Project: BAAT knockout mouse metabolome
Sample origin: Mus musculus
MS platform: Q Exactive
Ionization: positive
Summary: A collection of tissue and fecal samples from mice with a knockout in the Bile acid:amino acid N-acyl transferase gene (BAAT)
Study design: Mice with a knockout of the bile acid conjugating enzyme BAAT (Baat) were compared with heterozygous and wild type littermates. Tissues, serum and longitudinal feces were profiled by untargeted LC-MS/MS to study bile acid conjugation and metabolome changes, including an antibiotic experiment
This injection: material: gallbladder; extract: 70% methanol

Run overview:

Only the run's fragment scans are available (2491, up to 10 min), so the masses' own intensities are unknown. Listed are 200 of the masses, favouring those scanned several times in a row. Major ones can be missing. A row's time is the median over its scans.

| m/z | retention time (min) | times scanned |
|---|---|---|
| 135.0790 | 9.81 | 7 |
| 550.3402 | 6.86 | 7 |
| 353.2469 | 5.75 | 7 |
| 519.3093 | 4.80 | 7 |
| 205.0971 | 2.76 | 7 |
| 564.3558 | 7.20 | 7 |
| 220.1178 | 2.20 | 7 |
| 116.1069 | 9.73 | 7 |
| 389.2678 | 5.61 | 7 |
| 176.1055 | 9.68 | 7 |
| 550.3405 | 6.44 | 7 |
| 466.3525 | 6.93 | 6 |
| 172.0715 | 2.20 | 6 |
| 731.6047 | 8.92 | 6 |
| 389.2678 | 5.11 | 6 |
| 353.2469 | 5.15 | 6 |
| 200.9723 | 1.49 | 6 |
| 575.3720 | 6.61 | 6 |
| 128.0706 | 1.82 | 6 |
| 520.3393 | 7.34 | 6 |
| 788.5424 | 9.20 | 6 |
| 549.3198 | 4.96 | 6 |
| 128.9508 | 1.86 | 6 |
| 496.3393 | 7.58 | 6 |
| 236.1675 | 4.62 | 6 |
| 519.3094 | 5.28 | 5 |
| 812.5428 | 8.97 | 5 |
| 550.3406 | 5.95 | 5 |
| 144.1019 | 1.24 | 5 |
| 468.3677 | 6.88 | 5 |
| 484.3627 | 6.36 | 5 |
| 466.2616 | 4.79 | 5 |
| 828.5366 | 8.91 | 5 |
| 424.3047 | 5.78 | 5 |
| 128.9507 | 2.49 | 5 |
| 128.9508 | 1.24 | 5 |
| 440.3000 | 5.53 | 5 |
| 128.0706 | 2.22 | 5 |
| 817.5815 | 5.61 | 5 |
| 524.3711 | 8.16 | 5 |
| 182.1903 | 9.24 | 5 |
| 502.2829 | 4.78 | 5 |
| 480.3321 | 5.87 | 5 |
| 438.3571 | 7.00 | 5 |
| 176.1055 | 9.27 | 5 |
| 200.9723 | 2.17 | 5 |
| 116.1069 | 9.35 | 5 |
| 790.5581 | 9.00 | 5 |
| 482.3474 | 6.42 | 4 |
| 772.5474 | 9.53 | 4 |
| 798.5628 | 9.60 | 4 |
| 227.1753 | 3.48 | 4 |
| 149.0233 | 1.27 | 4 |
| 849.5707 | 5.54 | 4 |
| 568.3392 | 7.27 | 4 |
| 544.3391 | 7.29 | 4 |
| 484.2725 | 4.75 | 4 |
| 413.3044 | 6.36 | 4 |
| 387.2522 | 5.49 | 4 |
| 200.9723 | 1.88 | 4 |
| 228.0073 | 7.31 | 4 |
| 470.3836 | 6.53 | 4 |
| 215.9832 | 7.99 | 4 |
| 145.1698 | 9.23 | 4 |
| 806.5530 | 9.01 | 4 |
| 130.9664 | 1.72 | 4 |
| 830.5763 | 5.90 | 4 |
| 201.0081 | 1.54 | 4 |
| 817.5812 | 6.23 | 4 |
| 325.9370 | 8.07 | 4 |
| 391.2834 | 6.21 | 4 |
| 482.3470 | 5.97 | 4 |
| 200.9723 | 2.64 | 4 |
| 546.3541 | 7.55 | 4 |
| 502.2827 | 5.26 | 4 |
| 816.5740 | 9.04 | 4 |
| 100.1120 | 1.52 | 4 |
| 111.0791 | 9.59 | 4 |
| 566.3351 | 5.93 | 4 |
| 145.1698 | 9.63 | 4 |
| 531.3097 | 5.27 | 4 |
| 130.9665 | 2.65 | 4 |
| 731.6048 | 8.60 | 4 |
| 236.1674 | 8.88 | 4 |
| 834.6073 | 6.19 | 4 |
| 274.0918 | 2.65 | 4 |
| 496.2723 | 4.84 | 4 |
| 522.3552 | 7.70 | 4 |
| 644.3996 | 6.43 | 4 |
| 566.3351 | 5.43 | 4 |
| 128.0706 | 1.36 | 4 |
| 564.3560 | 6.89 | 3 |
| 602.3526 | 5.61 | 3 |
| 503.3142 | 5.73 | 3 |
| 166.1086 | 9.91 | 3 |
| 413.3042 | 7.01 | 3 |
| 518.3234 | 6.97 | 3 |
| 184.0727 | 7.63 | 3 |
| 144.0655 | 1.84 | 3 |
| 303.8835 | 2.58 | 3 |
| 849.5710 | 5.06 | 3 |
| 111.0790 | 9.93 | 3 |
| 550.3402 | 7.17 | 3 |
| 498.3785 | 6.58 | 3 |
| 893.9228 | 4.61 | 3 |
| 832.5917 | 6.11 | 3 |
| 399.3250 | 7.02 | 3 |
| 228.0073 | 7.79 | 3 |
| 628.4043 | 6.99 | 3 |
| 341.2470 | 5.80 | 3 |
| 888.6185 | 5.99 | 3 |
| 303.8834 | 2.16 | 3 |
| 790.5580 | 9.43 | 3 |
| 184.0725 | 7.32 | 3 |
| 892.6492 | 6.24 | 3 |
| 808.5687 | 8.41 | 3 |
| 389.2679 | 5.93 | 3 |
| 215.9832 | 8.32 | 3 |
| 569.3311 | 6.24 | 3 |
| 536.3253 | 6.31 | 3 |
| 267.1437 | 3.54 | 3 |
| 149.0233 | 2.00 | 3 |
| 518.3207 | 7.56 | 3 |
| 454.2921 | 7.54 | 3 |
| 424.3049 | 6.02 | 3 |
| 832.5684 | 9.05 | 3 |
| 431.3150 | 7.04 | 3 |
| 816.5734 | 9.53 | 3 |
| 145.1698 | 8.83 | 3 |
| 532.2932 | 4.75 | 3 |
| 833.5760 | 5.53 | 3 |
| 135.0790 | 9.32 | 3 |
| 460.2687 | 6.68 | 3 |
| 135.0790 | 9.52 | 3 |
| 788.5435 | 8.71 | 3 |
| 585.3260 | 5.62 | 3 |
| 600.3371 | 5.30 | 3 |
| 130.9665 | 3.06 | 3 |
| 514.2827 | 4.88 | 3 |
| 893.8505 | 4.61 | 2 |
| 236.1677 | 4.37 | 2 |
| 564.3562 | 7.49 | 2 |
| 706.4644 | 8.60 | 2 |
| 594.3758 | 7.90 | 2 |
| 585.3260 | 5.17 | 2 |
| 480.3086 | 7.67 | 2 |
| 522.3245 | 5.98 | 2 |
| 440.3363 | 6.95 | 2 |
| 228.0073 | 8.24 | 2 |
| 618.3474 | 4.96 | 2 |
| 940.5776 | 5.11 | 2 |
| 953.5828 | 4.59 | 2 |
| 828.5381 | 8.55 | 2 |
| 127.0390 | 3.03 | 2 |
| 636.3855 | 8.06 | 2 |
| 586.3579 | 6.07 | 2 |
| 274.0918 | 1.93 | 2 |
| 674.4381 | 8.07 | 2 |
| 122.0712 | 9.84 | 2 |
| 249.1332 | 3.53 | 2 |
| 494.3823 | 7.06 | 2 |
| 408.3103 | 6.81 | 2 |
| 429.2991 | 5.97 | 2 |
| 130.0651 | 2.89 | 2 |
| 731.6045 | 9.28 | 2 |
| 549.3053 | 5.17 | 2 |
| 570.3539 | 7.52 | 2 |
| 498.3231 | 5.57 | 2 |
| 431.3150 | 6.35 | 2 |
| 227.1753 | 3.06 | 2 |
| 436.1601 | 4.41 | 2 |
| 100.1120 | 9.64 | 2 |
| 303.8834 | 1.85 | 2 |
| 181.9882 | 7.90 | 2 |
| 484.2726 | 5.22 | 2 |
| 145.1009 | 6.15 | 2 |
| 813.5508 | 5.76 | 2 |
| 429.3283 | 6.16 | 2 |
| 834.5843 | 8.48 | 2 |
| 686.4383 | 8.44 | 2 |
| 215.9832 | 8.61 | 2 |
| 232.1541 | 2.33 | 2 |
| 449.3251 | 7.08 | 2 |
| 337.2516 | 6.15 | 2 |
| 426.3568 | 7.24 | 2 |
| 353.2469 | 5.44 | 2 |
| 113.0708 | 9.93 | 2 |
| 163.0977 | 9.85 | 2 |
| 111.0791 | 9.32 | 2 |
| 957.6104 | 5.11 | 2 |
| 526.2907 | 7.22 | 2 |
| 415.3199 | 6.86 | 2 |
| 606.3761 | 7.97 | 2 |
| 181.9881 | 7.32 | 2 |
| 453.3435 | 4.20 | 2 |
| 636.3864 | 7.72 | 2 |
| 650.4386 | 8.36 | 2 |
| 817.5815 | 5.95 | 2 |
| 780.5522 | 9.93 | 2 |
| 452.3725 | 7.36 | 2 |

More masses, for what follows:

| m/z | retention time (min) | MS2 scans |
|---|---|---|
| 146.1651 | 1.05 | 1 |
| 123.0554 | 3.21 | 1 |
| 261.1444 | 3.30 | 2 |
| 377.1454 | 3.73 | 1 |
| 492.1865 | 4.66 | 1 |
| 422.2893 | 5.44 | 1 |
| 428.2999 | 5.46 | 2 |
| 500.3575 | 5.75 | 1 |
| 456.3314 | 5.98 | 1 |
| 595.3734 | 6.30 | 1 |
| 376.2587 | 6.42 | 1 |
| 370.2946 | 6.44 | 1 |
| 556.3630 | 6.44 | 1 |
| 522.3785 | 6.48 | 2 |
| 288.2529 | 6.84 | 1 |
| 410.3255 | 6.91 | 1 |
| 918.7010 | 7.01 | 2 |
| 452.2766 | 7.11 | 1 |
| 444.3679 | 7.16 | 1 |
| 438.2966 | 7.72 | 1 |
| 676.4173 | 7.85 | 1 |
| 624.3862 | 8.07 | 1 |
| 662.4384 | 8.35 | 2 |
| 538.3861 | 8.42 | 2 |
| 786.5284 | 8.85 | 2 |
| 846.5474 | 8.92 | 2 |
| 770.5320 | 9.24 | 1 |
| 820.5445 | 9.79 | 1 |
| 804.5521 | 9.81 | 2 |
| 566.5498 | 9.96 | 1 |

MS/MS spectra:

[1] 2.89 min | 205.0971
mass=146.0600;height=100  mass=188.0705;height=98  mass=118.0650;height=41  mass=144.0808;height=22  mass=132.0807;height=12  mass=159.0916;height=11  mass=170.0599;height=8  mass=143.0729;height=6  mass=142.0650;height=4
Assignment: Neutral formula C11H12N2O2 ([M+H]+); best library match Tryptophan, SMILES NC(Cc1c[nH]c2ccccc12)C(=O)O.
Peaks: m/z 188.0705 C11H10NO2+ loss of NH3; m/z 170.0599 C11H8NO+ loss of H2O + NH3; m/z 159.0916 C10H11N2+ tryptophan immonium; m/z 146.0600 C9H8NO+ loss of C2H5NO; m/z 144.0808 C10H10N+ loss of CH3NO2; m/z 142.0650 C10H8N+ loss of CH5NO2; m/z 132.0807 C9H10N+ (piece *Cc1c[nH]c2ccccc12); m/z 118.0650 C8H8N+ (piece *c1c[nH]c2ccccc12)

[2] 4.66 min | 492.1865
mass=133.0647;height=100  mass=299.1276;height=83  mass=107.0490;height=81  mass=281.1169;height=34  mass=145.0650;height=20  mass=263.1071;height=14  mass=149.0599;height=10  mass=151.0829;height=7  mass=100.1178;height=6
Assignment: [M+NH4]+ of C24H26O10; a weak lead is Enterolactone 3''-glucuronide, O=C1OCC(Cc2cccc(OC3OC(C(=O)O)C(O)C(O)C3O)c2)C1Cc1cccc(O)c1 or something close to it. (p = 0.52). Likely class: Lignan glycosides.
Peaks: m/z 299.1276 C18H19O4+; m/z 281.1169 C18H17O3+; m/z 263.1071 C18H15O2+; m/z 149.0599 C9H9O2+; m/z 145.0650 C10H9O+; m/z 133.0647 C9H9O+; m/z 107.0490 C7H7O+
Chance of each structure for C24H26O10 [M+NH4]+: 0.26 Enterolactone 3''-glucuronide, O=C1OCC(Cc2cccc(OC3OC(C(=O)O)C(O)C(O)C3O)c2)C1Cc1cccc(O)c1; 0.24 Enterolactone 3'-glucuronide, O=C1OCC(Cc2cccc(O)c2)C1Cc1cccc(OC2OC(C(=O)O)C(O)C(O)C2O)c1; 0.50 something else

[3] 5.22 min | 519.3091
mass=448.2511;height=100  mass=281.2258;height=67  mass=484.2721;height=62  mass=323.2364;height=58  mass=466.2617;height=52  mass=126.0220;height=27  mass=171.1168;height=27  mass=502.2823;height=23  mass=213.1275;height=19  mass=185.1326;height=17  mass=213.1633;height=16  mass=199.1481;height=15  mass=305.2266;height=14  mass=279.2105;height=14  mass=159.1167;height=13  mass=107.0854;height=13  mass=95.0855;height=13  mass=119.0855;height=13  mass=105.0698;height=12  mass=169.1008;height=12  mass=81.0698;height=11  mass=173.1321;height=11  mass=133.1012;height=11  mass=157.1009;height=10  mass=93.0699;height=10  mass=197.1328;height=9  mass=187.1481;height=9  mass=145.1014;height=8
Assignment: Likely CC(CC(=O)NCCS(=O)(=O)O)C1CCC2C3C(O)CC4CC(O)CCC4(C)C3CC(O)C12C or a close isomer (C25H43NO7S, [M+NH4]+). (p = 0.87). Likely class: Steroids and steroid derivatives.
Peaks: m/z 502.2823 C25H44NO7S+ loss of NH3; m/z 484.2721 C25H42NO6S+ loss of H2O + NH3; m/z 466.2617 C25H40NO5S+ loss of 2 H2O + NH3; m/z 448.2511 C25H38NO4S+; m/z 281.2258 C21H29+; m/z 213.1633 C16H21+; m/z 213.1275 C15H17O+; m/z 199.1481 C15H19+; m/z 197.1328 C15H17+; m/z 187.1481 C14H19+; m/z 185.1326 C14H17+; m/z 173.1321 C13H17+; m/z 171.1168 C13H15+; m/z 169.1008 C13H13+; m/z 159.1167 C12H15+; m/z 157.1009 C12H13+; m/z 145.1014 C11H13+; m/z 133.1012 C10H13+; m/z 126.0220 C2H8NO3S+; m/z 119.0855 C9H11+; m/z 107.0854 C8H11+; m/z 105.0698 C8H9+; m/z 95.0855 C7H11+; m/z 93.0699 C7H9+; m/z 81.0698 C6H9+
Chance of each structure for C25H43NO7S [M+NH4]+: 0.48 CC(CC(=O)NCCS(=O)(=O)O)C1CCC2C3C(O)CC4CC(O)CCC4(C)C3CC(O)C12C; 0.12 CC12CCC(O)CC1CC(O)C1C2CC(O)C2(C)C(CCCC(=O)NCCS(=O)(=O)O)CCC12; 0.40 something else

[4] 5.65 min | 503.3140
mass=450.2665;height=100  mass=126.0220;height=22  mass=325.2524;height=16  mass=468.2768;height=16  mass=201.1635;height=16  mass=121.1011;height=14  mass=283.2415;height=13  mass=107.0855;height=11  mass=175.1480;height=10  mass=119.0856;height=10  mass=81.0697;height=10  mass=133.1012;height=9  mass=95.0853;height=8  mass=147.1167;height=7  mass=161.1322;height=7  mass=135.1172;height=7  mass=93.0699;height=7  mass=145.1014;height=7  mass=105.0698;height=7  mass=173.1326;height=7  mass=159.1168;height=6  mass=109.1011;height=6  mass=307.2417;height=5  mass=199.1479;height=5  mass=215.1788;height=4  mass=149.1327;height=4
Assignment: [M+NH4]+ of C25H43NO6S; best candidate, uncertain: CC(CC(=O)NCCS(=O)(=O)O)C1CCC2C3C(O)CC4CC(O)CCC4(C)C3CCC12C. (p = 0.61). Likely class: Steroids and steroid derivatives.
Peaks: m/z 468.2768 C25H42NO5S+ loss of H2O + NH3; m/z 450.2665 C25H40NO4S+ loss of 2 H2O + NH3; m/z 325.2524 C23H33O+; m/z 215.1788 C16H23+; m/z 201.1635 C15H21+; m/z 199.1479 C15H19+; m/z 175.1480 C13H19+; m/z 173.1326 C13H17+; m/z 161.1322 C12H17+; m/z 159.1168 C12H15+; m/z 149.1327 C11H17+; m/z 147.1167 C11H15+; m/z 145.1014 C11H13+; m/z 135.1172 C10H15+; m/z 133.1012 C10H13+; m/z 126.0220 C2H8NO3S+; m/z 121.1011 C9H13+; m/z 119.0856 C9H11+; m/z 109.1011 C8H13+; m/z 107.0855 C8H11+; m/z 105.0698 C8H9+; m/z 95.0853 C7H11+; m/z 93.0699 C7H9+; m/z 81.0697 C6H9+
Chance of each structure for C25H43NO6S [M+NH4]+: 0.61 CC(CC(=O)NCCS(=O)(=O)O)C1CCC2C3C(O)CC4CC(O)CCC4(C)C3CCC12C; 0.08 CC(CC(=O)NCCS(=O)(=O)O)C1CCC2C1C(C)CC1C2C(O)CC2CC(O)CCC21C; 0.31 something else

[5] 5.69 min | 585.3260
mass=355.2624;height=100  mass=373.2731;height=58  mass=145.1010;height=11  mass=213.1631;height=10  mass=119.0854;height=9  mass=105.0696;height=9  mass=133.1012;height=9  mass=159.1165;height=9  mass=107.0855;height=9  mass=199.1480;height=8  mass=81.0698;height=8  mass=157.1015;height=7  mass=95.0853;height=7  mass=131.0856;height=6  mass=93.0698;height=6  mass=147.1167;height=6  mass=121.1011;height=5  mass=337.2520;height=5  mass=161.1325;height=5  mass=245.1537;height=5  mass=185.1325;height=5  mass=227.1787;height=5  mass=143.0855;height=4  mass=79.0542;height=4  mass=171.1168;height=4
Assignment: Likely Cholic acid glucuronide, CC(CCC(=O)O)C1CCC2C3C(O)CC4CC(OC5OC(C(=O)O)C(O)C(O)C5O)CCC4(C)C3CC(O)C12C or a close isomer (C30H48O11, [M+H]+). (p = 0.87). Likely class: Steroids and steroid derivatives.
Peaks: m/z 373.2731 C24H37O3+; m/z 355.2624 C24H35O2+; m/z 245.1537 C16H21O2+; m/z 227.1787 C17H23+; m/z 213.1631 C16H21+; m/z 199.1480 C15H19+; m/z 185.1325 C14H17+; m/z 171.1168 C13H15+; m/z 161.1325 C12H17+; m/z 159.1165 C12H15+; m/z 157.1015 C12H13+; m/z 147.1167 C11H15+; m/z 145.1010 C11H13+; m/z 143.0855 C11H11+; m/z 133.1012 C10H13+; m/z 131.0856 C10H11+; m/z 121.1011 C9H13+; m/z 119.0854 C9H11+; m/z 107.0855 C8H11+; m/z 105.0696 C8H9+; m/z 95.0853 C7H11+; m/z 93.0698 C7H9+; m/z 81.0698 C6H9+; m/z 79.0542 C6H7+

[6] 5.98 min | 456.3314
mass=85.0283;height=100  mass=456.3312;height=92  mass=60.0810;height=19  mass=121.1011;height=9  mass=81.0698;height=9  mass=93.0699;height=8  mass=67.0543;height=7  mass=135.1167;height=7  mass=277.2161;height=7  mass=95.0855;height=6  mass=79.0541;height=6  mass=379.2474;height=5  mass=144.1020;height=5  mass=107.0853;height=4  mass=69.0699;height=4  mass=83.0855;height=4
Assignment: [M+H]+ of CAR 18:2;O2, C25H45NO6 (rule-based lipid annotation).
Peaks: m/z 456.3312 C25H46NO6+ precursor; m/z 379.2474 C22H35O5+; m/z 277.2161 C18H29O2+; m/z 144.1020 C7H14NO2+; m/z 135.1167 C10H15+; m/z 121.1011 C9H13+; m/z 107.0853 C8H11+; m/z 95.0855 C7H11+; m/z 93.0699 C7H9+; m/z 85.0283 C4H5O2+; m/z 83.0855 C6H11+; m/z 81.0698 C6H9+; m/z 79.0541 C6H7+; m/z 69.0699 C5H9+; m/z 67.0543 C5H7+; m/z 60.0810 C3H10N+

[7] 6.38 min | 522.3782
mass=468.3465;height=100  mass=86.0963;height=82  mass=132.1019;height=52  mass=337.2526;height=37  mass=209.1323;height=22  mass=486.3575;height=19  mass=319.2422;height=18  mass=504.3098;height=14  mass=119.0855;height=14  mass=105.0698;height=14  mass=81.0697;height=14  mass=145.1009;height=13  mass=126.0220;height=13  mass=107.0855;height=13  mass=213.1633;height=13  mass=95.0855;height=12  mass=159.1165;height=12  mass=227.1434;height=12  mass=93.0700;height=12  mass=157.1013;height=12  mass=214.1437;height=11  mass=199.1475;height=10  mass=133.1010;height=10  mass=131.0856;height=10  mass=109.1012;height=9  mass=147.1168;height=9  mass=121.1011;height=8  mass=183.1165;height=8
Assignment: [M+H]+ of C30H51NO6: Leucocholic acid, CC(C)CC(NC(=O)CCC(C)C1CCC2C3C(O)CC4CC(O)CCC4(C)C3CC(O)C12C)C(=O)O, or an isomer much like it. (p = 0.91). Likely class: Steroids and steroid derivatives.
Peaks: m/z 486.3575 C30H48NO4+ loss of 2 H2O; m/z 468.3465 C30H46NO3+ loss of 3 H2O; m/z 227.1434 C16H19O+; m/z 214.1437 C11H20NO3+; m/z 213.1633 C16H21+; m/z 209.1323 C16H17+; m/z 199.1475 C15H19+; m/z 183.1165 C14H15+; m/z 159.1165 C12H15+; m/z 157.1013 C12H13+; m/z 147.1168 C11H15+; m/z 145.1009 C11H13+; m/z 133.1010 C10H13+; m/z 132.1019 C6H14NO2+; m/z 131.0856 C10H11+; m/z 121.1011 C9H13+; m/z 119.0855 C9H11+; m/z 109.1012 C8H13+; m/z 107.0855 C8H11+; m/z 105.0698 C8H9+; m/z 95.0855 C7H11+; m/z 93.0700 C7H9+; m/z 86.0963 C5H12N+; m/z 81.0697 C6H9+

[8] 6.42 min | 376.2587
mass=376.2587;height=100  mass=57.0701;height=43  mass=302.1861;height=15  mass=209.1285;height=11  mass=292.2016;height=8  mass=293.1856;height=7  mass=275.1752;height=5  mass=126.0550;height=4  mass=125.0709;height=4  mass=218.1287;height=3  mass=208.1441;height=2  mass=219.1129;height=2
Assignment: [M+H]+ of C21H33N3O3, probably CC(C)(C)C(=O)Nc1cc(NC(=O)C(C)(C)C)cc(NC(=O)C(C)(C)C)c1. (p = 0.75). Likely class: Benzene and substituted derivatives.
Peaks: m/z 376.2587 C21H34N3O3+ precursor; m/z 302.1861 C17H24N3O2+ loss of C4H10O; m/z 293.1856 C16H25N2O3+ loss of C5H9N; m/z 292.2016 C16H26N3O2+ (piece *Nc1cc(NC(=O)C(C)(C)C)cc(NC(=O)C(C)(C)C)c1); m/z 275.1752 C16H23N2O2+ (piece *c1cc(NC(=O)C(C)(C)C)cc(NC(=O)C(C)(C)C)c1); m/z 219.1129 C12H15N2O2+; m/z 218.1287 C12H16N3O+; m/z 209.1285 C11H17N2O2+; m/z 208.1441 C11H18N3O+; m/z 126.0550 C6H8NO2+; m/z 125.0709 C6H9N2O+; m/z 57.0701 C4H9+ (piece *C(C)(C)C)
Chance of each structure for C21H33N3O3 [M+H]+: 0.75 CC(C)(C)C(=O)Nc1cc(NC(=O)C(C)(C)C)cc(NC(=O)C(C)(C)C)c1; 0.25 something else

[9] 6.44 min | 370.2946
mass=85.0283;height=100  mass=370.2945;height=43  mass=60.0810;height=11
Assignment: [M+H]+ of CAR 14:1, C21H39NO4 (rule-based lipid annotation).
Peaks: m/z 370.2945 C21H40NO4+ precursor; m/z 85.0283 C4H5O2+; m/z 60.0810 C3H10N+

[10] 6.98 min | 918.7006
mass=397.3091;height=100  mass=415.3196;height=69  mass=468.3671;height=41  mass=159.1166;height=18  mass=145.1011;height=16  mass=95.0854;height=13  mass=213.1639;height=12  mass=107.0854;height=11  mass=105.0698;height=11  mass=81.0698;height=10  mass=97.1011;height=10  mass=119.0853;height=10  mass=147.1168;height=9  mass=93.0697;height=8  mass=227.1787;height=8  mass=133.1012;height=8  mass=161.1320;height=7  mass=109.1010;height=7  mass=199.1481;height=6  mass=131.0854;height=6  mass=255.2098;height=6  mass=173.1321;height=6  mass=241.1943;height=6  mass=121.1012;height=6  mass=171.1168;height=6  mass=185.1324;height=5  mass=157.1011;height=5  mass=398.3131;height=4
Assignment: Likely trihydroxycholestanoic acid, CC(CCCC(C)C1CCC2C3C(O)CC4CC(O)CCC4(C)C3CC(O)C12C)C(=O)O or a close isomer (C27H46O5, [2M+NH4]+). (p = 0.75). Likely class: Steroids and steroid derivatives. Another ion of the same compound would help confirm this.
Peaks: m/z 468.3671 C27H50NO5+; m/z 415.3196 C27H43O3+; m/z 397.3091 C27H41O2+; m/z 255.2098 C19H27+; m/z 241.1943 C18H25+; m/z 227.1787 C17H23+; m/z 213.1639 C16H21+; m/z 199.1481 C15H19+; m/z 185.1324 C14H17+; m/z 173.1321 C13H17+; m/z 171.1168 C13H15+; m/z 161.1320 C12H17+; m/z 159.1166 C12H15+; m/z 157.1011 C12H13+; m/z 147.1168 C11H15+; m/z 145.1011 C11H13+; m/z 133.1012 C10H13+; m/z 131.0854 C10H11+; m/z 121.1012 C9H13+; m/z 119.0853 C9H11+; m/z 109.1010 C8H13+; m/z 107.0854 C8H11+; m/z 105.0698 C8H9+; m/z 97.1011 C7H13+; m/z 95.0854 C7H11+; m/z 93.0697 C7H9+; m/z 81.0698 C6H9+

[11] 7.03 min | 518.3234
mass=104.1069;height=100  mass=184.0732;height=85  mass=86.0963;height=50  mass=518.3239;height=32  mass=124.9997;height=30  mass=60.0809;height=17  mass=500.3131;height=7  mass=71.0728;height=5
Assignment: Level 3: LPC 18:3 | C26H48NO7P | [M+H]+.
Peaks: m/z 518.3239 C26H49NO7P+ precursor; m/z 500.3131 C26H47NO6P+ loss of H2O; m/z 184.0732 C5H15NO4P+; m/z 124.9997 C2H6O4P+; m/z 104.1069 C5H14NO+; m/z 86.0963 C5H12N+; m/z 60.0809 C3H10N+

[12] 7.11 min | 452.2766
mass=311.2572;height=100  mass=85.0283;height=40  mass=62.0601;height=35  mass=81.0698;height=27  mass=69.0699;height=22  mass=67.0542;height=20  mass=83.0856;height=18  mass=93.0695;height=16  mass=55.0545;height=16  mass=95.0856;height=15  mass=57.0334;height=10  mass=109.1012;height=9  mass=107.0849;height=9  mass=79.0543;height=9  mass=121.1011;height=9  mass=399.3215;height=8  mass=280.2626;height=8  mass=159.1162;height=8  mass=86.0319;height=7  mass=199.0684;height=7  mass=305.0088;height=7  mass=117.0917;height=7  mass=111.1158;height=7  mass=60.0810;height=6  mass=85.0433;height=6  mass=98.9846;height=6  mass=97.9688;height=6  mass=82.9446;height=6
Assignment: Fragments are those of a lysophosphatidylethanolamine. Mass fits LPE 16:1, C21H42NO7P, as [M+H]+.
Peaks: m/z 311.2572 C19H35O3+; m/z 280.2626 C18H34NO+; m/z 159.1162 C12H15+; m/z 121.1011 C9H13+; m/z 117.0917 C6H13O2+; m/z 111.1158 C8H15+; m/z 109.1012 C8H13+; m/z 107.0849 C8H11+; m/z 98.9846 H4O4P+; m/z 95.0856 C7H11+; m/z 93.0695 C7H9+; m/z 85.0283 C4H5O2+; m/z 83.0856 C6H11+; m/z 81.0698 C6H9+; m/z 79.0543 C6H7+; m/z 69.0699 C5H9+; m/z 67.0542 C5H7+; m/z 62.0601 C2H8NO+; m/z 57.0334 C3H5O+; m/z 55.0545 C4H7+

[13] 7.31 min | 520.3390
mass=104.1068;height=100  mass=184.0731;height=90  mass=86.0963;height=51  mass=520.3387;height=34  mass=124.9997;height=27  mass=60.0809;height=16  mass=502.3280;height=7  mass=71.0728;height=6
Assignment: lysophosphatidylcholine; LPC 18:2; C26H50NO7P; [M+H]+.
Peaks: m/z 520.3387 C26H51NO7P+ precursor; m/z 502.3280 C26H49NO6P+ loss of H2O; m/z 184.0731 C5H15NO4P+; m/z 124.9997 C2H6O4P+; m/z 104.1068 C5H14NO+; m/z 86.0963 C5H12N+; m/z 60.0809 C3H10N+

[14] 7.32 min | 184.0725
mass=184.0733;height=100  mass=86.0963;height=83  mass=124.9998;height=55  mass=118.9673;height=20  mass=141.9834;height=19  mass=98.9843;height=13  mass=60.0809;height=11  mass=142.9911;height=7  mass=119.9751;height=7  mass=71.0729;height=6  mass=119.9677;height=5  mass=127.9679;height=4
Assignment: Phosphocholine, C[N+](C)(C)CCOP(=O)([O-])O; C5H15NO4P, [M]+. No standard was run. (p = 0.93).
Peaks: m/z 184.0733 C5H15NO4P+ precursor; m/z 124.9998 C2H6O4P+ loss of C3H9N; m/z 98.9843 H4O4P+ loss of C5H11N; m/z 86.0963 C5H12N+ loss of H3PO4; m/z 60.0809 C3H10N+ protonated trimethylamine
Chance of each structure for C5H14NO4P [M]+: 0.93 Phosphocholine, C[N+](C)(C)CCOP(=O)([O-])O; 0.07 something else

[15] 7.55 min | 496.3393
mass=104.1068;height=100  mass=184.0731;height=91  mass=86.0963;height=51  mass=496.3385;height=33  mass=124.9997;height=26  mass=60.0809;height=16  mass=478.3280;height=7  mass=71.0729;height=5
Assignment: Fragments are those of a lysophosphatidylcholine. Mass fits LPC 16:0, C24H50NO7P, as [M+H]+. Branching and the place of the chain on the backbone are not determined.
Peaks: m/z 496.3385 C24H51NO7P+ precursor; m/z 478.3280 C24H49NO6P+ loss of H2O; m/z 184.0731 C5H15NO4P+; m/z 124.9997 C2H6O4P+; m/z 104.1068 C5H14NO+; m/z 86.0963 C5H12N+; m/z 60.0809 C3H10N+

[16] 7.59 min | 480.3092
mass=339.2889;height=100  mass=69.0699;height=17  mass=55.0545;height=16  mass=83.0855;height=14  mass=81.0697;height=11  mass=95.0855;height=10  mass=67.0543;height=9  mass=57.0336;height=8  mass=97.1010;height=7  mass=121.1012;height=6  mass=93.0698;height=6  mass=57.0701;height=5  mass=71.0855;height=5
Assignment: Fragments are those of a lysophosphatidylethanolamine. Mass fits LPE 18:1, C23H46NO7P, as [M+H]+.
Peaks: m/z 339.2889 C21H39O3+; m/z 121.1012 C9H13+; m/z 97.1010 C7H13+; m/z 95.0855 C7H11+; m/z 93.0698 C7H9+; m/z 83.0855 C6H11+; m/z 81.0697 C6H9+; m/z 71.0855 C5H11+; m/z 69.0699 C5H9+; m/z 67.0543 C5H7+; m/z 57.0701 C4H9+; m/z 57.0336 C3H5O+; m/z 55.0545 C4H7+

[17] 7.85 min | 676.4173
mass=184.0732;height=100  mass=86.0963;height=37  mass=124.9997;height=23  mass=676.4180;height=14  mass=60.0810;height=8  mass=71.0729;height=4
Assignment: Tentatively the lipid PC 26:3;O2 (C34H62NO10P, [M+H]+). (p = 0.67).
Peaks: m/z 676.4180 C34H63NO10P+ precursor; m/z 184.0732 C5H15NO4P+; m/z 124.9997 C2H6O4P+; m/z 86.0963 C5H12N+; m/z 60.0810 C3H10N+

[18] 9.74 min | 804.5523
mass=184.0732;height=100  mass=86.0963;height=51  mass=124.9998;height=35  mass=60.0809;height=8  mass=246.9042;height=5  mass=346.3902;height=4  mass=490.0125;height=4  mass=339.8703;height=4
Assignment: Level 3: PC 38:7 | C46H78NO8P | [M+H]+.
Peaks: m/z 184.0732 C5H15NO4P+; m/z 124.9998 C2H6O4P+; m/z 86.0963 C5H12N+; m/z 60.0809 C3H10N+

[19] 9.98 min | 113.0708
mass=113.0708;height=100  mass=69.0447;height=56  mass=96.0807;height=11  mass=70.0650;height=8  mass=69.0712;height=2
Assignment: [M+H]+ of C5H8N2O, probably OCCn1ccnc1. (p = 0.75). Likely class: Azoles.
Peaks: m/z 113.0708 C5H9N2O+ precursor; m/z 70.0650 C4H8N+ loss of HNCO; m/z 69.0447 C3H5N2+ loss of C2H4O
Chance of each structure for C5H8N2O [M+H]+: 0.75 OCCn1ccnc1; 0.25 something else

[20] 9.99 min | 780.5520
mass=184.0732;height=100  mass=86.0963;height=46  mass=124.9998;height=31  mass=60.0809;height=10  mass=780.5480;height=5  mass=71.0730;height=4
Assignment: [M+H]+ of PC 36:5, C44H78NO8P (rule-based lipid annotation).
Peaks: m/z 780.5480 C44H79NO8P+ precursor; m/z 184.0732 C5H15NO4P+; m/z 124.9998 C2H6O4P+; m/z 86.0963 C5H12N+; m/z 60.0809 C3H10N+

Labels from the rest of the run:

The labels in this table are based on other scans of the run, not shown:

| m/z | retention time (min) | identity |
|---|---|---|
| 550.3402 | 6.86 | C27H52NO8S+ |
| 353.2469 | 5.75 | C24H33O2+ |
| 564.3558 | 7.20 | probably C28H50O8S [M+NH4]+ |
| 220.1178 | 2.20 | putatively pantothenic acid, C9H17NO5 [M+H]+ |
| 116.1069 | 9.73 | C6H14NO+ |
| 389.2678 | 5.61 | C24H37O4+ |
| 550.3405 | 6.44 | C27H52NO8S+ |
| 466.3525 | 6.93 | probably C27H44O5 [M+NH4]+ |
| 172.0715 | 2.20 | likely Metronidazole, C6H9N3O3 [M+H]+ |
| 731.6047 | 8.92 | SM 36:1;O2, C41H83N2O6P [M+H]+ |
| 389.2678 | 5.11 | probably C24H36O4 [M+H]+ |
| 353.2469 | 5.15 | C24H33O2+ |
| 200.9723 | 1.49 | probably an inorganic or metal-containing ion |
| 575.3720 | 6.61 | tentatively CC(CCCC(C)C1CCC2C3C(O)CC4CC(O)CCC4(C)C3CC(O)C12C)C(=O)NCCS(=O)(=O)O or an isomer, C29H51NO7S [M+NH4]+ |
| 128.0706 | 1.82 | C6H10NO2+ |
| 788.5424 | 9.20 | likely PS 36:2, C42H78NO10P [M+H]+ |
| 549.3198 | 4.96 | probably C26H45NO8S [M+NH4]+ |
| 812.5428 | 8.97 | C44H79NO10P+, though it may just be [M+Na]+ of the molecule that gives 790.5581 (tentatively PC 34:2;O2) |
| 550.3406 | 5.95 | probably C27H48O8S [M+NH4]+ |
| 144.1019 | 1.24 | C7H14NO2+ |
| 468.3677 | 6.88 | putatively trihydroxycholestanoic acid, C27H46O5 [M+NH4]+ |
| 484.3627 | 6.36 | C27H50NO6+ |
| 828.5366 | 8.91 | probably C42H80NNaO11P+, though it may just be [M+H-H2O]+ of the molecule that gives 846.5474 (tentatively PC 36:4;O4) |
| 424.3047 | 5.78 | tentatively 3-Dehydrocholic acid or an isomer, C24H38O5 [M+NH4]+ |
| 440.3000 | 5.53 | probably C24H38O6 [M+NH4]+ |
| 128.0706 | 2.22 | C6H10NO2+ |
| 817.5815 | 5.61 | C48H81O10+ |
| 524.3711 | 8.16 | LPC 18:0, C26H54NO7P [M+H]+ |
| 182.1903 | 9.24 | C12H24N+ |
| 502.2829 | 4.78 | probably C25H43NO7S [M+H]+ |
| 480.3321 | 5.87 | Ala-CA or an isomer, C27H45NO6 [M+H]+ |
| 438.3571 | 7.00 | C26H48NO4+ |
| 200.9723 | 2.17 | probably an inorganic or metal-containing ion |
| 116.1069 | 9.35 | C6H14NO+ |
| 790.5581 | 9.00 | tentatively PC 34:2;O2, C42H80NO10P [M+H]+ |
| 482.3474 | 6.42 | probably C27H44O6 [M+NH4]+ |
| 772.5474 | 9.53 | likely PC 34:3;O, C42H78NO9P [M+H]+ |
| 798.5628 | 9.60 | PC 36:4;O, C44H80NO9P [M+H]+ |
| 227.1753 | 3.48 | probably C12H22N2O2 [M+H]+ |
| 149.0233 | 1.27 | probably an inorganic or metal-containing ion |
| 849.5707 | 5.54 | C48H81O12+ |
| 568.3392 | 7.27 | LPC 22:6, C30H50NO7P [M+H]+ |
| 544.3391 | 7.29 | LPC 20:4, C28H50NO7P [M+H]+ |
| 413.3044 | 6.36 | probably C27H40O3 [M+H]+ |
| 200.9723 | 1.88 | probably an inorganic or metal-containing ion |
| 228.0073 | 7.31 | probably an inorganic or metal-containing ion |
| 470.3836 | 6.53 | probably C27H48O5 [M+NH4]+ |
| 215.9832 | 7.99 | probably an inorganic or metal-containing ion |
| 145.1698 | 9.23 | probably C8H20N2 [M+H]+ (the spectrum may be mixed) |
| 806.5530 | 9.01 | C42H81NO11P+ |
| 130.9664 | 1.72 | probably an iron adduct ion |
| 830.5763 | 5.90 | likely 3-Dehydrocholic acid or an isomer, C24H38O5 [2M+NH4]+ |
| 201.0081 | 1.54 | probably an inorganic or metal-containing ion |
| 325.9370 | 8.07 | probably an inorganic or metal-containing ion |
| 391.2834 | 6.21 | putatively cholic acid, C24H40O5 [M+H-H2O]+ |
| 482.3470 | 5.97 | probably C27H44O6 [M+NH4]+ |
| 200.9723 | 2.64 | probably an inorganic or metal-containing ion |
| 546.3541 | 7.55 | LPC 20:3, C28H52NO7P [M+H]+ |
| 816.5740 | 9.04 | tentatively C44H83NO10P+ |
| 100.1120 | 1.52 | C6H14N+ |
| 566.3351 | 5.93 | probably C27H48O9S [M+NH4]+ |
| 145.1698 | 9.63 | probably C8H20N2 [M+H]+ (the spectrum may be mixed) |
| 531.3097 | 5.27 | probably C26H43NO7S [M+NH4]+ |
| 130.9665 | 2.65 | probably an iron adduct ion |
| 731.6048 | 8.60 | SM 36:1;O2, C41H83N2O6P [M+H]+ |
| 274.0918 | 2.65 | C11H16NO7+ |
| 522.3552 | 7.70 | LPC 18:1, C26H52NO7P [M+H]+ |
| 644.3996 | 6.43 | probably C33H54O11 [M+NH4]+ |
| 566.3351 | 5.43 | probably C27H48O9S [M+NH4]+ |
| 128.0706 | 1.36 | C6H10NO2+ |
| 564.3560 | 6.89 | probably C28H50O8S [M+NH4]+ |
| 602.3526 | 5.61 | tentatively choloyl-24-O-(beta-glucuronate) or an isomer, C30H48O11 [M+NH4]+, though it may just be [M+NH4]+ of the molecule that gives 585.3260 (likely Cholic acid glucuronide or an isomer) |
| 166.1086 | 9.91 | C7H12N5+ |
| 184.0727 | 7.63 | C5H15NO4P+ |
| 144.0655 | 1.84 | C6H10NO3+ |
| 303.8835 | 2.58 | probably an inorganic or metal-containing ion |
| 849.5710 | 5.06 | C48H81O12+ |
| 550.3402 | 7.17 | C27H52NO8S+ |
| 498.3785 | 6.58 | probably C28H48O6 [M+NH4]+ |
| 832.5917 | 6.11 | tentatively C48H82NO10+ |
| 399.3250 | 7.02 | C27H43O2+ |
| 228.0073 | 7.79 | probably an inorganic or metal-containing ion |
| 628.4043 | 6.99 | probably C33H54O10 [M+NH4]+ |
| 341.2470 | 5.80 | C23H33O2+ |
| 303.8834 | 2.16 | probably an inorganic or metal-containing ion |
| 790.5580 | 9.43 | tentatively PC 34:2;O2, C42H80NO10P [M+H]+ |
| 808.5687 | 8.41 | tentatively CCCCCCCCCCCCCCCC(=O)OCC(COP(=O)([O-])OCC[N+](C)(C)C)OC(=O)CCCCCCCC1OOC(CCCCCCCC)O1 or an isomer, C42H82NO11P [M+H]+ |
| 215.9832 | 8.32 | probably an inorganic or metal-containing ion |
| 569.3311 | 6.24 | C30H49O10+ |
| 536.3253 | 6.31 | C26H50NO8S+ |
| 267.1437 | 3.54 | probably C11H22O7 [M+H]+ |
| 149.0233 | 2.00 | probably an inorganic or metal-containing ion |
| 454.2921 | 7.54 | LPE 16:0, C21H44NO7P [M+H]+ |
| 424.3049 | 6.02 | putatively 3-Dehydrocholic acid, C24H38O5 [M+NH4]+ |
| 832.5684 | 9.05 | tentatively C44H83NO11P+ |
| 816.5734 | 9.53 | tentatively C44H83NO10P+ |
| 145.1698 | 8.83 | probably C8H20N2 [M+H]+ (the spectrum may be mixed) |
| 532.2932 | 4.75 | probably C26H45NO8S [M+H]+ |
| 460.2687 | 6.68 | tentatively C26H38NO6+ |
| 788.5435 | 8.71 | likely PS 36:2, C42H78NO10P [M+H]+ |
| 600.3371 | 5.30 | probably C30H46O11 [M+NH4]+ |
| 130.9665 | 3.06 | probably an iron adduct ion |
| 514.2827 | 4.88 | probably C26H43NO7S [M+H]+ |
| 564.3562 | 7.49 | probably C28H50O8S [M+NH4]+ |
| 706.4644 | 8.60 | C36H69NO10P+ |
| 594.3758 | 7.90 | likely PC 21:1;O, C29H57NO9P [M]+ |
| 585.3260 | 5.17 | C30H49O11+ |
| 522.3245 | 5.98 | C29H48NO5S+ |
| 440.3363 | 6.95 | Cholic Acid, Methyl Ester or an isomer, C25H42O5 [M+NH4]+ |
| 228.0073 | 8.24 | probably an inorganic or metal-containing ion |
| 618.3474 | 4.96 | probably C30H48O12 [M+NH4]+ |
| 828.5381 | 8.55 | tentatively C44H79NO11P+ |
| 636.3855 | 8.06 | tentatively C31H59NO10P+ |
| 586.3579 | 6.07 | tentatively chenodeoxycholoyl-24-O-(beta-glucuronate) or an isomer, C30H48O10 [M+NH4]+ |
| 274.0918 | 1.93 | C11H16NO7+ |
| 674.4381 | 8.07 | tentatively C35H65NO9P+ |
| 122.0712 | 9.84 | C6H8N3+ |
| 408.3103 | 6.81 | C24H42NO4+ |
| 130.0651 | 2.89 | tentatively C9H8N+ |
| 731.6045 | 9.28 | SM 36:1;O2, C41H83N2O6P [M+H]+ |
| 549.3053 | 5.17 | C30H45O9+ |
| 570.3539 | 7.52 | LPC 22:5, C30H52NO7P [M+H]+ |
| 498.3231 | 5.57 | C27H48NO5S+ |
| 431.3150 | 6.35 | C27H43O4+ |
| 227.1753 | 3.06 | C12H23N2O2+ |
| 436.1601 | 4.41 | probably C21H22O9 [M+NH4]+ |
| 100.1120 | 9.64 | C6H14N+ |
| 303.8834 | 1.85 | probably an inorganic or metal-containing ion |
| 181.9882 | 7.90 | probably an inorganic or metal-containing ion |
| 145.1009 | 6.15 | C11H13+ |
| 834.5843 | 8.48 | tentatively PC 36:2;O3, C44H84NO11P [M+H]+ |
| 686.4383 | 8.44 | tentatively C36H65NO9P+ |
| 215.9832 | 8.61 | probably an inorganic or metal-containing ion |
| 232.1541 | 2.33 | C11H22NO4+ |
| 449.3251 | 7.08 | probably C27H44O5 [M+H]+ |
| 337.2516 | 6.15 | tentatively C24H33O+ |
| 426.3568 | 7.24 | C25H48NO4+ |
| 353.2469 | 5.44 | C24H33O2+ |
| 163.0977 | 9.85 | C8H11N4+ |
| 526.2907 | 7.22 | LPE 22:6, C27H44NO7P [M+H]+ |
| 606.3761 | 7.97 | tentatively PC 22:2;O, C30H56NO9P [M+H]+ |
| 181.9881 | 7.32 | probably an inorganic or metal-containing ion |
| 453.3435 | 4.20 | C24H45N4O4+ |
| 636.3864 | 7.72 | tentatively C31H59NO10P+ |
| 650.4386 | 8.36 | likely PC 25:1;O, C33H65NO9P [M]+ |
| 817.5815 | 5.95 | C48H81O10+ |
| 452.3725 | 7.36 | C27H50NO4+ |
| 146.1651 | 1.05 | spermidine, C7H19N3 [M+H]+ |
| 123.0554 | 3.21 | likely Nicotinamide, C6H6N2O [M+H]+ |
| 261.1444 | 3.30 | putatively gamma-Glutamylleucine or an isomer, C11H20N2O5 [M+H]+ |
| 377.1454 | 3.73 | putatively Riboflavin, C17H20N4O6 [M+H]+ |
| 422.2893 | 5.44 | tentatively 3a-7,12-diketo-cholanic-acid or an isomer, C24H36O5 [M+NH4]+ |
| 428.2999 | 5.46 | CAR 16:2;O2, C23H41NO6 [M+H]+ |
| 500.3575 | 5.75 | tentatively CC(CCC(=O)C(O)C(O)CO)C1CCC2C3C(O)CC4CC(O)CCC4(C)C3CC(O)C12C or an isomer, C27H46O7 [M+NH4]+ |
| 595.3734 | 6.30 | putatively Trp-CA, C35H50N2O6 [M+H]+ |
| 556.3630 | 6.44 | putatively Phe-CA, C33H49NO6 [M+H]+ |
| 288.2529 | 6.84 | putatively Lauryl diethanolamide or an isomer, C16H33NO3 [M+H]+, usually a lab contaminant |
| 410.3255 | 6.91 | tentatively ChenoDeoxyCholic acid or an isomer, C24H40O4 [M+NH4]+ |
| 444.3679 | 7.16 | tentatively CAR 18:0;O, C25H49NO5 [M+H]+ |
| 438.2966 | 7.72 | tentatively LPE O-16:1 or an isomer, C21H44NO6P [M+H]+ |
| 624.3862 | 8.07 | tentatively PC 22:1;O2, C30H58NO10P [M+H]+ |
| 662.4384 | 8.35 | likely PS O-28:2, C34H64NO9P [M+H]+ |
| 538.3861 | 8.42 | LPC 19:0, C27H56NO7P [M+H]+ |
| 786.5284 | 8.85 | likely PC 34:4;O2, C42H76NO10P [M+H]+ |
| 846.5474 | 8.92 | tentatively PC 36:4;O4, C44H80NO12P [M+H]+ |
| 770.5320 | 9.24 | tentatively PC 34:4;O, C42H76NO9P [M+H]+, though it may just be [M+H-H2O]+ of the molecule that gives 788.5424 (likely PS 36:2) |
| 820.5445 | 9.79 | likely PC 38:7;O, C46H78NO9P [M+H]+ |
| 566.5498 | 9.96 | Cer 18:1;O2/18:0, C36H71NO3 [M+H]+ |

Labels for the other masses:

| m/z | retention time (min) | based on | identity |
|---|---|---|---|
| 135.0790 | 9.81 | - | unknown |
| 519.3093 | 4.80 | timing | probably [M+NH4]+ of the molecule that gives 502.2829 (C25H43NO7S) |
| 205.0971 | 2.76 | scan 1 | putatively Tryptophan, C11H12N2O2 [M+H]+ |
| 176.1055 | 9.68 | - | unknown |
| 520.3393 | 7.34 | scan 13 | LPC 18:2, C26H50NO7P [M+H]+ |
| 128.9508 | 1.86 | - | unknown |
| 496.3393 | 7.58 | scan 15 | LPC 16:0, C24H50NO7P [M+H]+ |
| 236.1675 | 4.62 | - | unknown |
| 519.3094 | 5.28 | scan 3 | likely CC(CC(=O)NCCS(=O)(=O)O)C1CCC2C3C(O)CC4CC(O)CCC4(C)C3CC(O)C12C or an isomer, C25H43NO7S [M+NH4]+ |
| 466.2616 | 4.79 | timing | probably [M+H-2H2O]+ of the molecule that gives 502.2829 (C25H43NO7S) |
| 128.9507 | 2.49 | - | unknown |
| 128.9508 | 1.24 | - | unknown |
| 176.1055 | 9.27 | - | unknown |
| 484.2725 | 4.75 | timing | probably [M+H-H2O]+ of the molecule that gives 502.2829 (C25H43NO7S) |
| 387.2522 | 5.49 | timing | probably [M+H-H2O]+ of the molecule that gives 422.2893 (tentatively 3a-7,12-diketo-cholanic-acid or an isomer) |
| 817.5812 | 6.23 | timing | probably [2M+H]+ of the molecule that gives 391.2834 (putatively cholic acid) |
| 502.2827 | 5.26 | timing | probably [M+H]+ of the molecule that gives 519.3094 (C25H43NO7S) |
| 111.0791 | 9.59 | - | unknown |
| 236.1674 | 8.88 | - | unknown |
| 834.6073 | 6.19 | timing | probably [2M+NH4]+ of the molecule that gives 391.2834 (putatively cholic acid) |
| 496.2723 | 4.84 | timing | probably [M+H-H2O]+ of the molecule that gives 514.2827 (C26H43NO7S) |
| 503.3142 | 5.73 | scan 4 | tentatively CC(CC(=O)NCCS(=O)(=O)O)C1CCC2C3C(O)CC4CC(O)CCC4(C)C3CCC12C, C25H43NO6S [M+NH4]+ |
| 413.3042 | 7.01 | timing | probably [M+H-2H2O]+ of the molecule that gives 449.3251 (C27H44O5) |
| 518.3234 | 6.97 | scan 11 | LPC 18:3, C26H48NO7P [M+H]+ |
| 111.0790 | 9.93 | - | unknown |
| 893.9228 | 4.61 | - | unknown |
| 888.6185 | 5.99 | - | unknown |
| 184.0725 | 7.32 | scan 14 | Phosphocholine, C5H15NO4P [M]+ |
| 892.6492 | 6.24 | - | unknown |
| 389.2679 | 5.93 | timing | probably [M+H-H2O]+ of the molecule that gives 830.5763 (likely 3-Dehydrocholic acid or an isomer) |
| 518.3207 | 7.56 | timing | probably [M+Na]+ of the molecule that gives 496.3393 (LPC 16:0) |
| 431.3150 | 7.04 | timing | probably [M+H-H2O]+ of the molecule that gives 449.3251 (C27H44O5) |
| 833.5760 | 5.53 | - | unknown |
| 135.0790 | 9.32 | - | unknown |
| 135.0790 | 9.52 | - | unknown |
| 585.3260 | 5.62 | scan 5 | likely Cholic acid glucuronide or an isomer, C30H48O11 [M+H]+ |
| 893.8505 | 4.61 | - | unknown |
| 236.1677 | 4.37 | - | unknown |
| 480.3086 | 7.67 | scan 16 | LPE 18:1, C23H46NO7P [M+H]+ |
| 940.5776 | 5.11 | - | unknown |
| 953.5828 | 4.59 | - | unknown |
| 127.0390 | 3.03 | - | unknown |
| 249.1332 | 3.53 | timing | probably [M+H-H2O]+ of the molecule that gives 267.1437 (C11H22O7) |
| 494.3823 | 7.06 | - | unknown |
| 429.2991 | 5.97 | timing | probably [M+H-2H2O]+ of the molecule that gives 482.3470 (C27H44O6) |
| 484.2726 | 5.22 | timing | probably [M+H-H2O]+ of the molecule that gives 519.3094 (C25H43NO7S) |
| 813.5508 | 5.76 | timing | probably [2M+H]+ of the molecule that gives 424.3047 (tentatively 3-Dehydrocholic acid or an isomer) |
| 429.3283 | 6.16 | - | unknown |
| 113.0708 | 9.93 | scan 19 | likely OCCn1ccnc1, C5H8N2O [M+H]+ |
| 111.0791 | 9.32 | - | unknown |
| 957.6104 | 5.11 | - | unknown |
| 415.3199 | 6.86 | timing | probably [M+H-2H2O]+ of the molecule that gives 468.3677 (putatively trihydroxycholestanoic acid) |
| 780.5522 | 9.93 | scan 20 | PC 36:5, C44H78NO8P [M+H]+ |
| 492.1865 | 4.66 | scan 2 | tentatively Enterolactone 3''-glucuronide or an isomer, C24H26O10 [M+NH4]+ |
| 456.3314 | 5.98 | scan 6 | CAR 18:2;O2, C25H45NO6 [M+H]+ |
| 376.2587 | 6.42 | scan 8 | likely CC(C)(C)C(=O)Nc1cc(NC(=O)C(C)(C)C)cc(NC(=O)C(C)(C)C)c1, C21H33N3O3 [M+H]+, usually a lab contaminant |
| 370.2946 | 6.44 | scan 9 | CAR 14:1, C21H39NO4 [M+H]+ |
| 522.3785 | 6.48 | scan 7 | Leucocholic acid or an isomer, C30H51NO6 [M+H]+ |
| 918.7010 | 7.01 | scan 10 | likely trihydroxycholestanoic acid or an isomer, C27H46O5 [2M+NH4]+ |
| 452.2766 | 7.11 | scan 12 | LPE 16:1, C21H42NO7P [M+H]+ |
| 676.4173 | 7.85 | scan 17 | tentatively PC 26:3;O2, C34H62NO10P [M+H]+ |
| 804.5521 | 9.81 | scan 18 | PC 38:7, C46H78NO8P [M+H]+ |

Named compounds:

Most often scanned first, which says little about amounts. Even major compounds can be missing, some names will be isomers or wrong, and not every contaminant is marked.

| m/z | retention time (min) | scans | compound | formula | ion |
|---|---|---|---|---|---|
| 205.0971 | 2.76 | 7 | putatively Tryptophan | C11H12N2O2 | [M+H]+ |
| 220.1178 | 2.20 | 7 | putatively pantothenic acid | C9H17NO5 | [M+H]+ |
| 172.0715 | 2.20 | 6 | likely Metronidazole | C6H9N3O3 | [M+H]+ |
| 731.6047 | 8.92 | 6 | SM 36:1;O2 | C41H83N2O6P | [M+H]+ |
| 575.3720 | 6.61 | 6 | tentatively CC(CCCC(C)C1CCC2C3C(O)CC4CC(O)CCC4(C)C3CC(O)C12C)C(=O)NCCS(=O)(=O)O or an isomer | C29H51NO7S | [M+NH4]+ |
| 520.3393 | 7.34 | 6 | LPC 18:2 | C26H50NO7P | [M+H]+ |
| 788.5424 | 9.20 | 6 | likely PS 36:2 | C42H78NO10P | [M+H]+ |
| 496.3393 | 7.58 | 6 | LPC 16:0 | C24H50NO7P | [M+H]+ |
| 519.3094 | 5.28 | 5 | likely CC(CC(=O)NCCS(=O)(=O)O)C1CCC2C3C(O)CC4CC(O)CCC4(C)C3CC(O)C12C or an isomer | C25H43NO7S | [M+NH4]+ |
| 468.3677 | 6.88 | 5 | putatively trihydroxycholestanoic acid | C27H46O5 | [M+NH4]+ |
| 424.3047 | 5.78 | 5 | tentatively 3-Dehydrocholic acid or an isomer | C24H38O5 | [M+NH4]+ |
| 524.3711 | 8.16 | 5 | LPC 18:0 | C26H54NO7P | [M+H]+ |
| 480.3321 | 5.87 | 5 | Ala-CA or an isomer | C27H45NO6 | [M+H]+ |
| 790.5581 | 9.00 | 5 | tentatively PC 34:2;O2 | C42H80NO10P | [M+H]+ |
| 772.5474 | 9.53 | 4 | likely PC 34:3;O | C42H78NO9P | [M+H]+ |
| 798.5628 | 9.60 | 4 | PC 36:4;O | C44H80NO9P | [M+H]+ |
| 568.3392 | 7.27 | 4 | LPC 22:6 | C30H50NO7P | [M+H]+ |
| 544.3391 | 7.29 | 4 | LPC 20:4 | C28H50NO7P | [M+H]+ |
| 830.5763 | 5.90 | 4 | likely 3-Dehydrocholic acid or an isomer | C24H38O5 | [2M+NH4]+ |
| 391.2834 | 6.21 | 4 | putatively cholic acid | C24H40O5 | [M+H-H2O]+ |
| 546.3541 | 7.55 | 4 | LPC 20:3 | C28H52NO7P | [M+H]+ |
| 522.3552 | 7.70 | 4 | LPC 18:1 | C26H52NO7P | [M+H]+ |
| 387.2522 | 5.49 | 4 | tentatively 3a-7,12-diketo-cholanic-acid or an isomer | C24H36O5 | probably [M+H-H2O]+ |
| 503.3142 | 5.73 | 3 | tentatively CC(CC(=O)NCCS(=O)(=O)O)C1CCC2C3C(O)CC4CC(O)CCC4(C)C3CCC12C | C25H43NO6S | [M+NH4]+ |
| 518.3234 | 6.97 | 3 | LPC 18:3 | C26H48NO7P | [M+H]+ |
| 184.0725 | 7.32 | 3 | Phosphocholine | C5H15NO4P | [M]+ |
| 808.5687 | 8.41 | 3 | tentatively CCCCCCCCCCCCCCCC(=O)OCC(COP(=O)([O-])OCC[N+](C)(C)C)OC(=O)CCCCCCCC1OOC(CCCCCCCC)O1 or an isomer | C42H82NO11P | [M+H]+ |
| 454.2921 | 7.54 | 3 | LPE 16:0 | C21H44NO7P | [M+H]+ |
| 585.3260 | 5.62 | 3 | likely Cholic acid glucuronide or an isomer | C30H48O11 | [M+H]+ |
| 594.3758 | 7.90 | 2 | likely PC 21:1;O | C29H57NO9P | [M]+ |
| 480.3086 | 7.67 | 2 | LPE 18:1 | C23H46NO7P | [M+H]+ |
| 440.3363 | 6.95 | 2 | Cholic Acid, Methyl Ester or an isomer | C25H42O5 | [M+NH4]+ |
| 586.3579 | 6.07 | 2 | tentatively chenodeoxycholoyl-24-O-(beta-glucuronate) or an isomer | C30H48O10 | [M+NH4]+ |
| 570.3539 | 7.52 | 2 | LPC 22:5 | C30H52NO7P | [M+H]+ |
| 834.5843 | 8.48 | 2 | tentatively PC 36:2;O3 | C44H84NO11P | [M+H]+ |
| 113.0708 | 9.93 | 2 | likely OCCn1ccnc1 | C5H8N2O | [M+H]+ |
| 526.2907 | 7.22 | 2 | LPE 22:6 | C27H44NO7P | [M+H]+ |
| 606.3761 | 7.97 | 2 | tentatively PC 22:2;O | C30H56NO9P | [M+H]+ |
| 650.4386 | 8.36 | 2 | likely PC 25:1;O | C33H65NO9P | [M]+ |
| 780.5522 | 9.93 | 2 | PC 36:5 | C44H78NO8P | [M+H]+ |
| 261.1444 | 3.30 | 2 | putatively gamma-Glutamylleucine or an isomer | C11H20N2O5 | [M+H]+ |
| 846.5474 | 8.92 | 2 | tentatively PC 36:4;O4 | C44H80NO12P | [M+H]+ |
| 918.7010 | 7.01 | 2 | likely trihydroxycholestanoic acid or an isomer | C27H46O5 | [2M+NH4]+ |
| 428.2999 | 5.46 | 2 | CAR 16:2;O2 | C23H41NO6 | [M+H]+ |
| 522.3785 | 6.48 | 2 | Leucocholic acid or an isomer | C30H51NO6 | [M+H]+ |
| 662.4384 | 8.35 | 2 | likely PS O-28:2 | C34H64NO9P | [M+H]+ |
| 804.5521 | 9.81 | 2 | PC 38:7 | C46H78NO8P | [M+H]+ |
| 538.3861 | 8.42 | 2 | LPC 19:0 | C27H56NO7P | [M+H]+ |
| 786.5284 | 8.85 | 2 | likely PC 34:4;O2 | C42H76NO10P | [M+H]+ |
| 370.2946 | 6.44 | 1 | CAR 14:1 | C21H39NO4 | [M+H]+ |
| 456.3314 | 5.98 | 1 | CAR 18:2;O2 | C25H45NO6 | [M+H]+ |
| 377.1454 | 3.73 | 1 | putatively Riboflavin | C17H20N4O6 | [M+H]+ |
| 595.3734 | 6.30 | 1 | putatively Trp-CA | C35H50N2O6 | [M+H]+ |
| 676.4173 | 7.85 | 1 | tentatively PC 26:3;O2 | C34H62NO10P | [M+H]+ |
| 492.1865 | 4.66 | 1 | tentatively Enterolactone 3''-glucuronide or an isomer | C24H26O10 | [M+NH4]+ |
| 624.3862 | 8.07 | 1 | tentatively PC 22:1;O2 | C30H58NO10P | [M+H]+ |
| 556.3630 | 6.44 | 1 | putatively Phe-CA | C33H49NO6 | [M+H]+ |
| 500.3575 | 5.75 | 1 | tentatively CC(CCC(=O)C(O)C(O)CO)C1CCC2C3C(O)CC4CC(O)CCC4(C)C3CC(O)C12C or an isomer | C27H46O7 | [M+NH4]+ |
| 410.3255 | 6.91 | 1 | tentatively ChenoDeoxyCholic acid or an isomer | C24H40O4 | [M+NH4]+ |
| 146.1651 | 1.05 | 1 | spermidine | C7H19N3 | [M+H]+ |
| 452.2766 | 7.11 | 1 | LPE 16:1 | C21H42NO7P | [M+H]+ |
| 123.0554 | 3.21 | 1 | likely Nicotinamide | C6H6N2O | [M+H]+ |
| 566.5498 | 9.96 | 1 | Cer 18:1;O2/18:0 | C36H71NO3 | [M+H]+ |
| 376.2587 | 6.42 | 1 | likely CC(C)(C)C(=O)Nc1cc(NC(=O)C(C)(C)C)cc(NC(=O)C(C)(C)C)c1, usually a lab contaminant | C21H33N3O3 | [M+H]+ |
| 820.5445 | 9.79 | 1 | likely PC 38:7;O | C46H78NO9P | [M+H]+ |
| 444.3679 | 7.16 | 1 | tentatively CAR 18:0;O | C25H49NO5 | [M+H]+ |
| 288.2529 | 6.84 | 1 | putatively Lauryl diethanolamide or an isomer, usually a lab contaminant | C16H33NO3 | [M+H]+ |
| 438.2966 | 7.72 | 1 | tentatively LPE O-16:1 or an isomer | C21H44NO6P | [M+H]+ |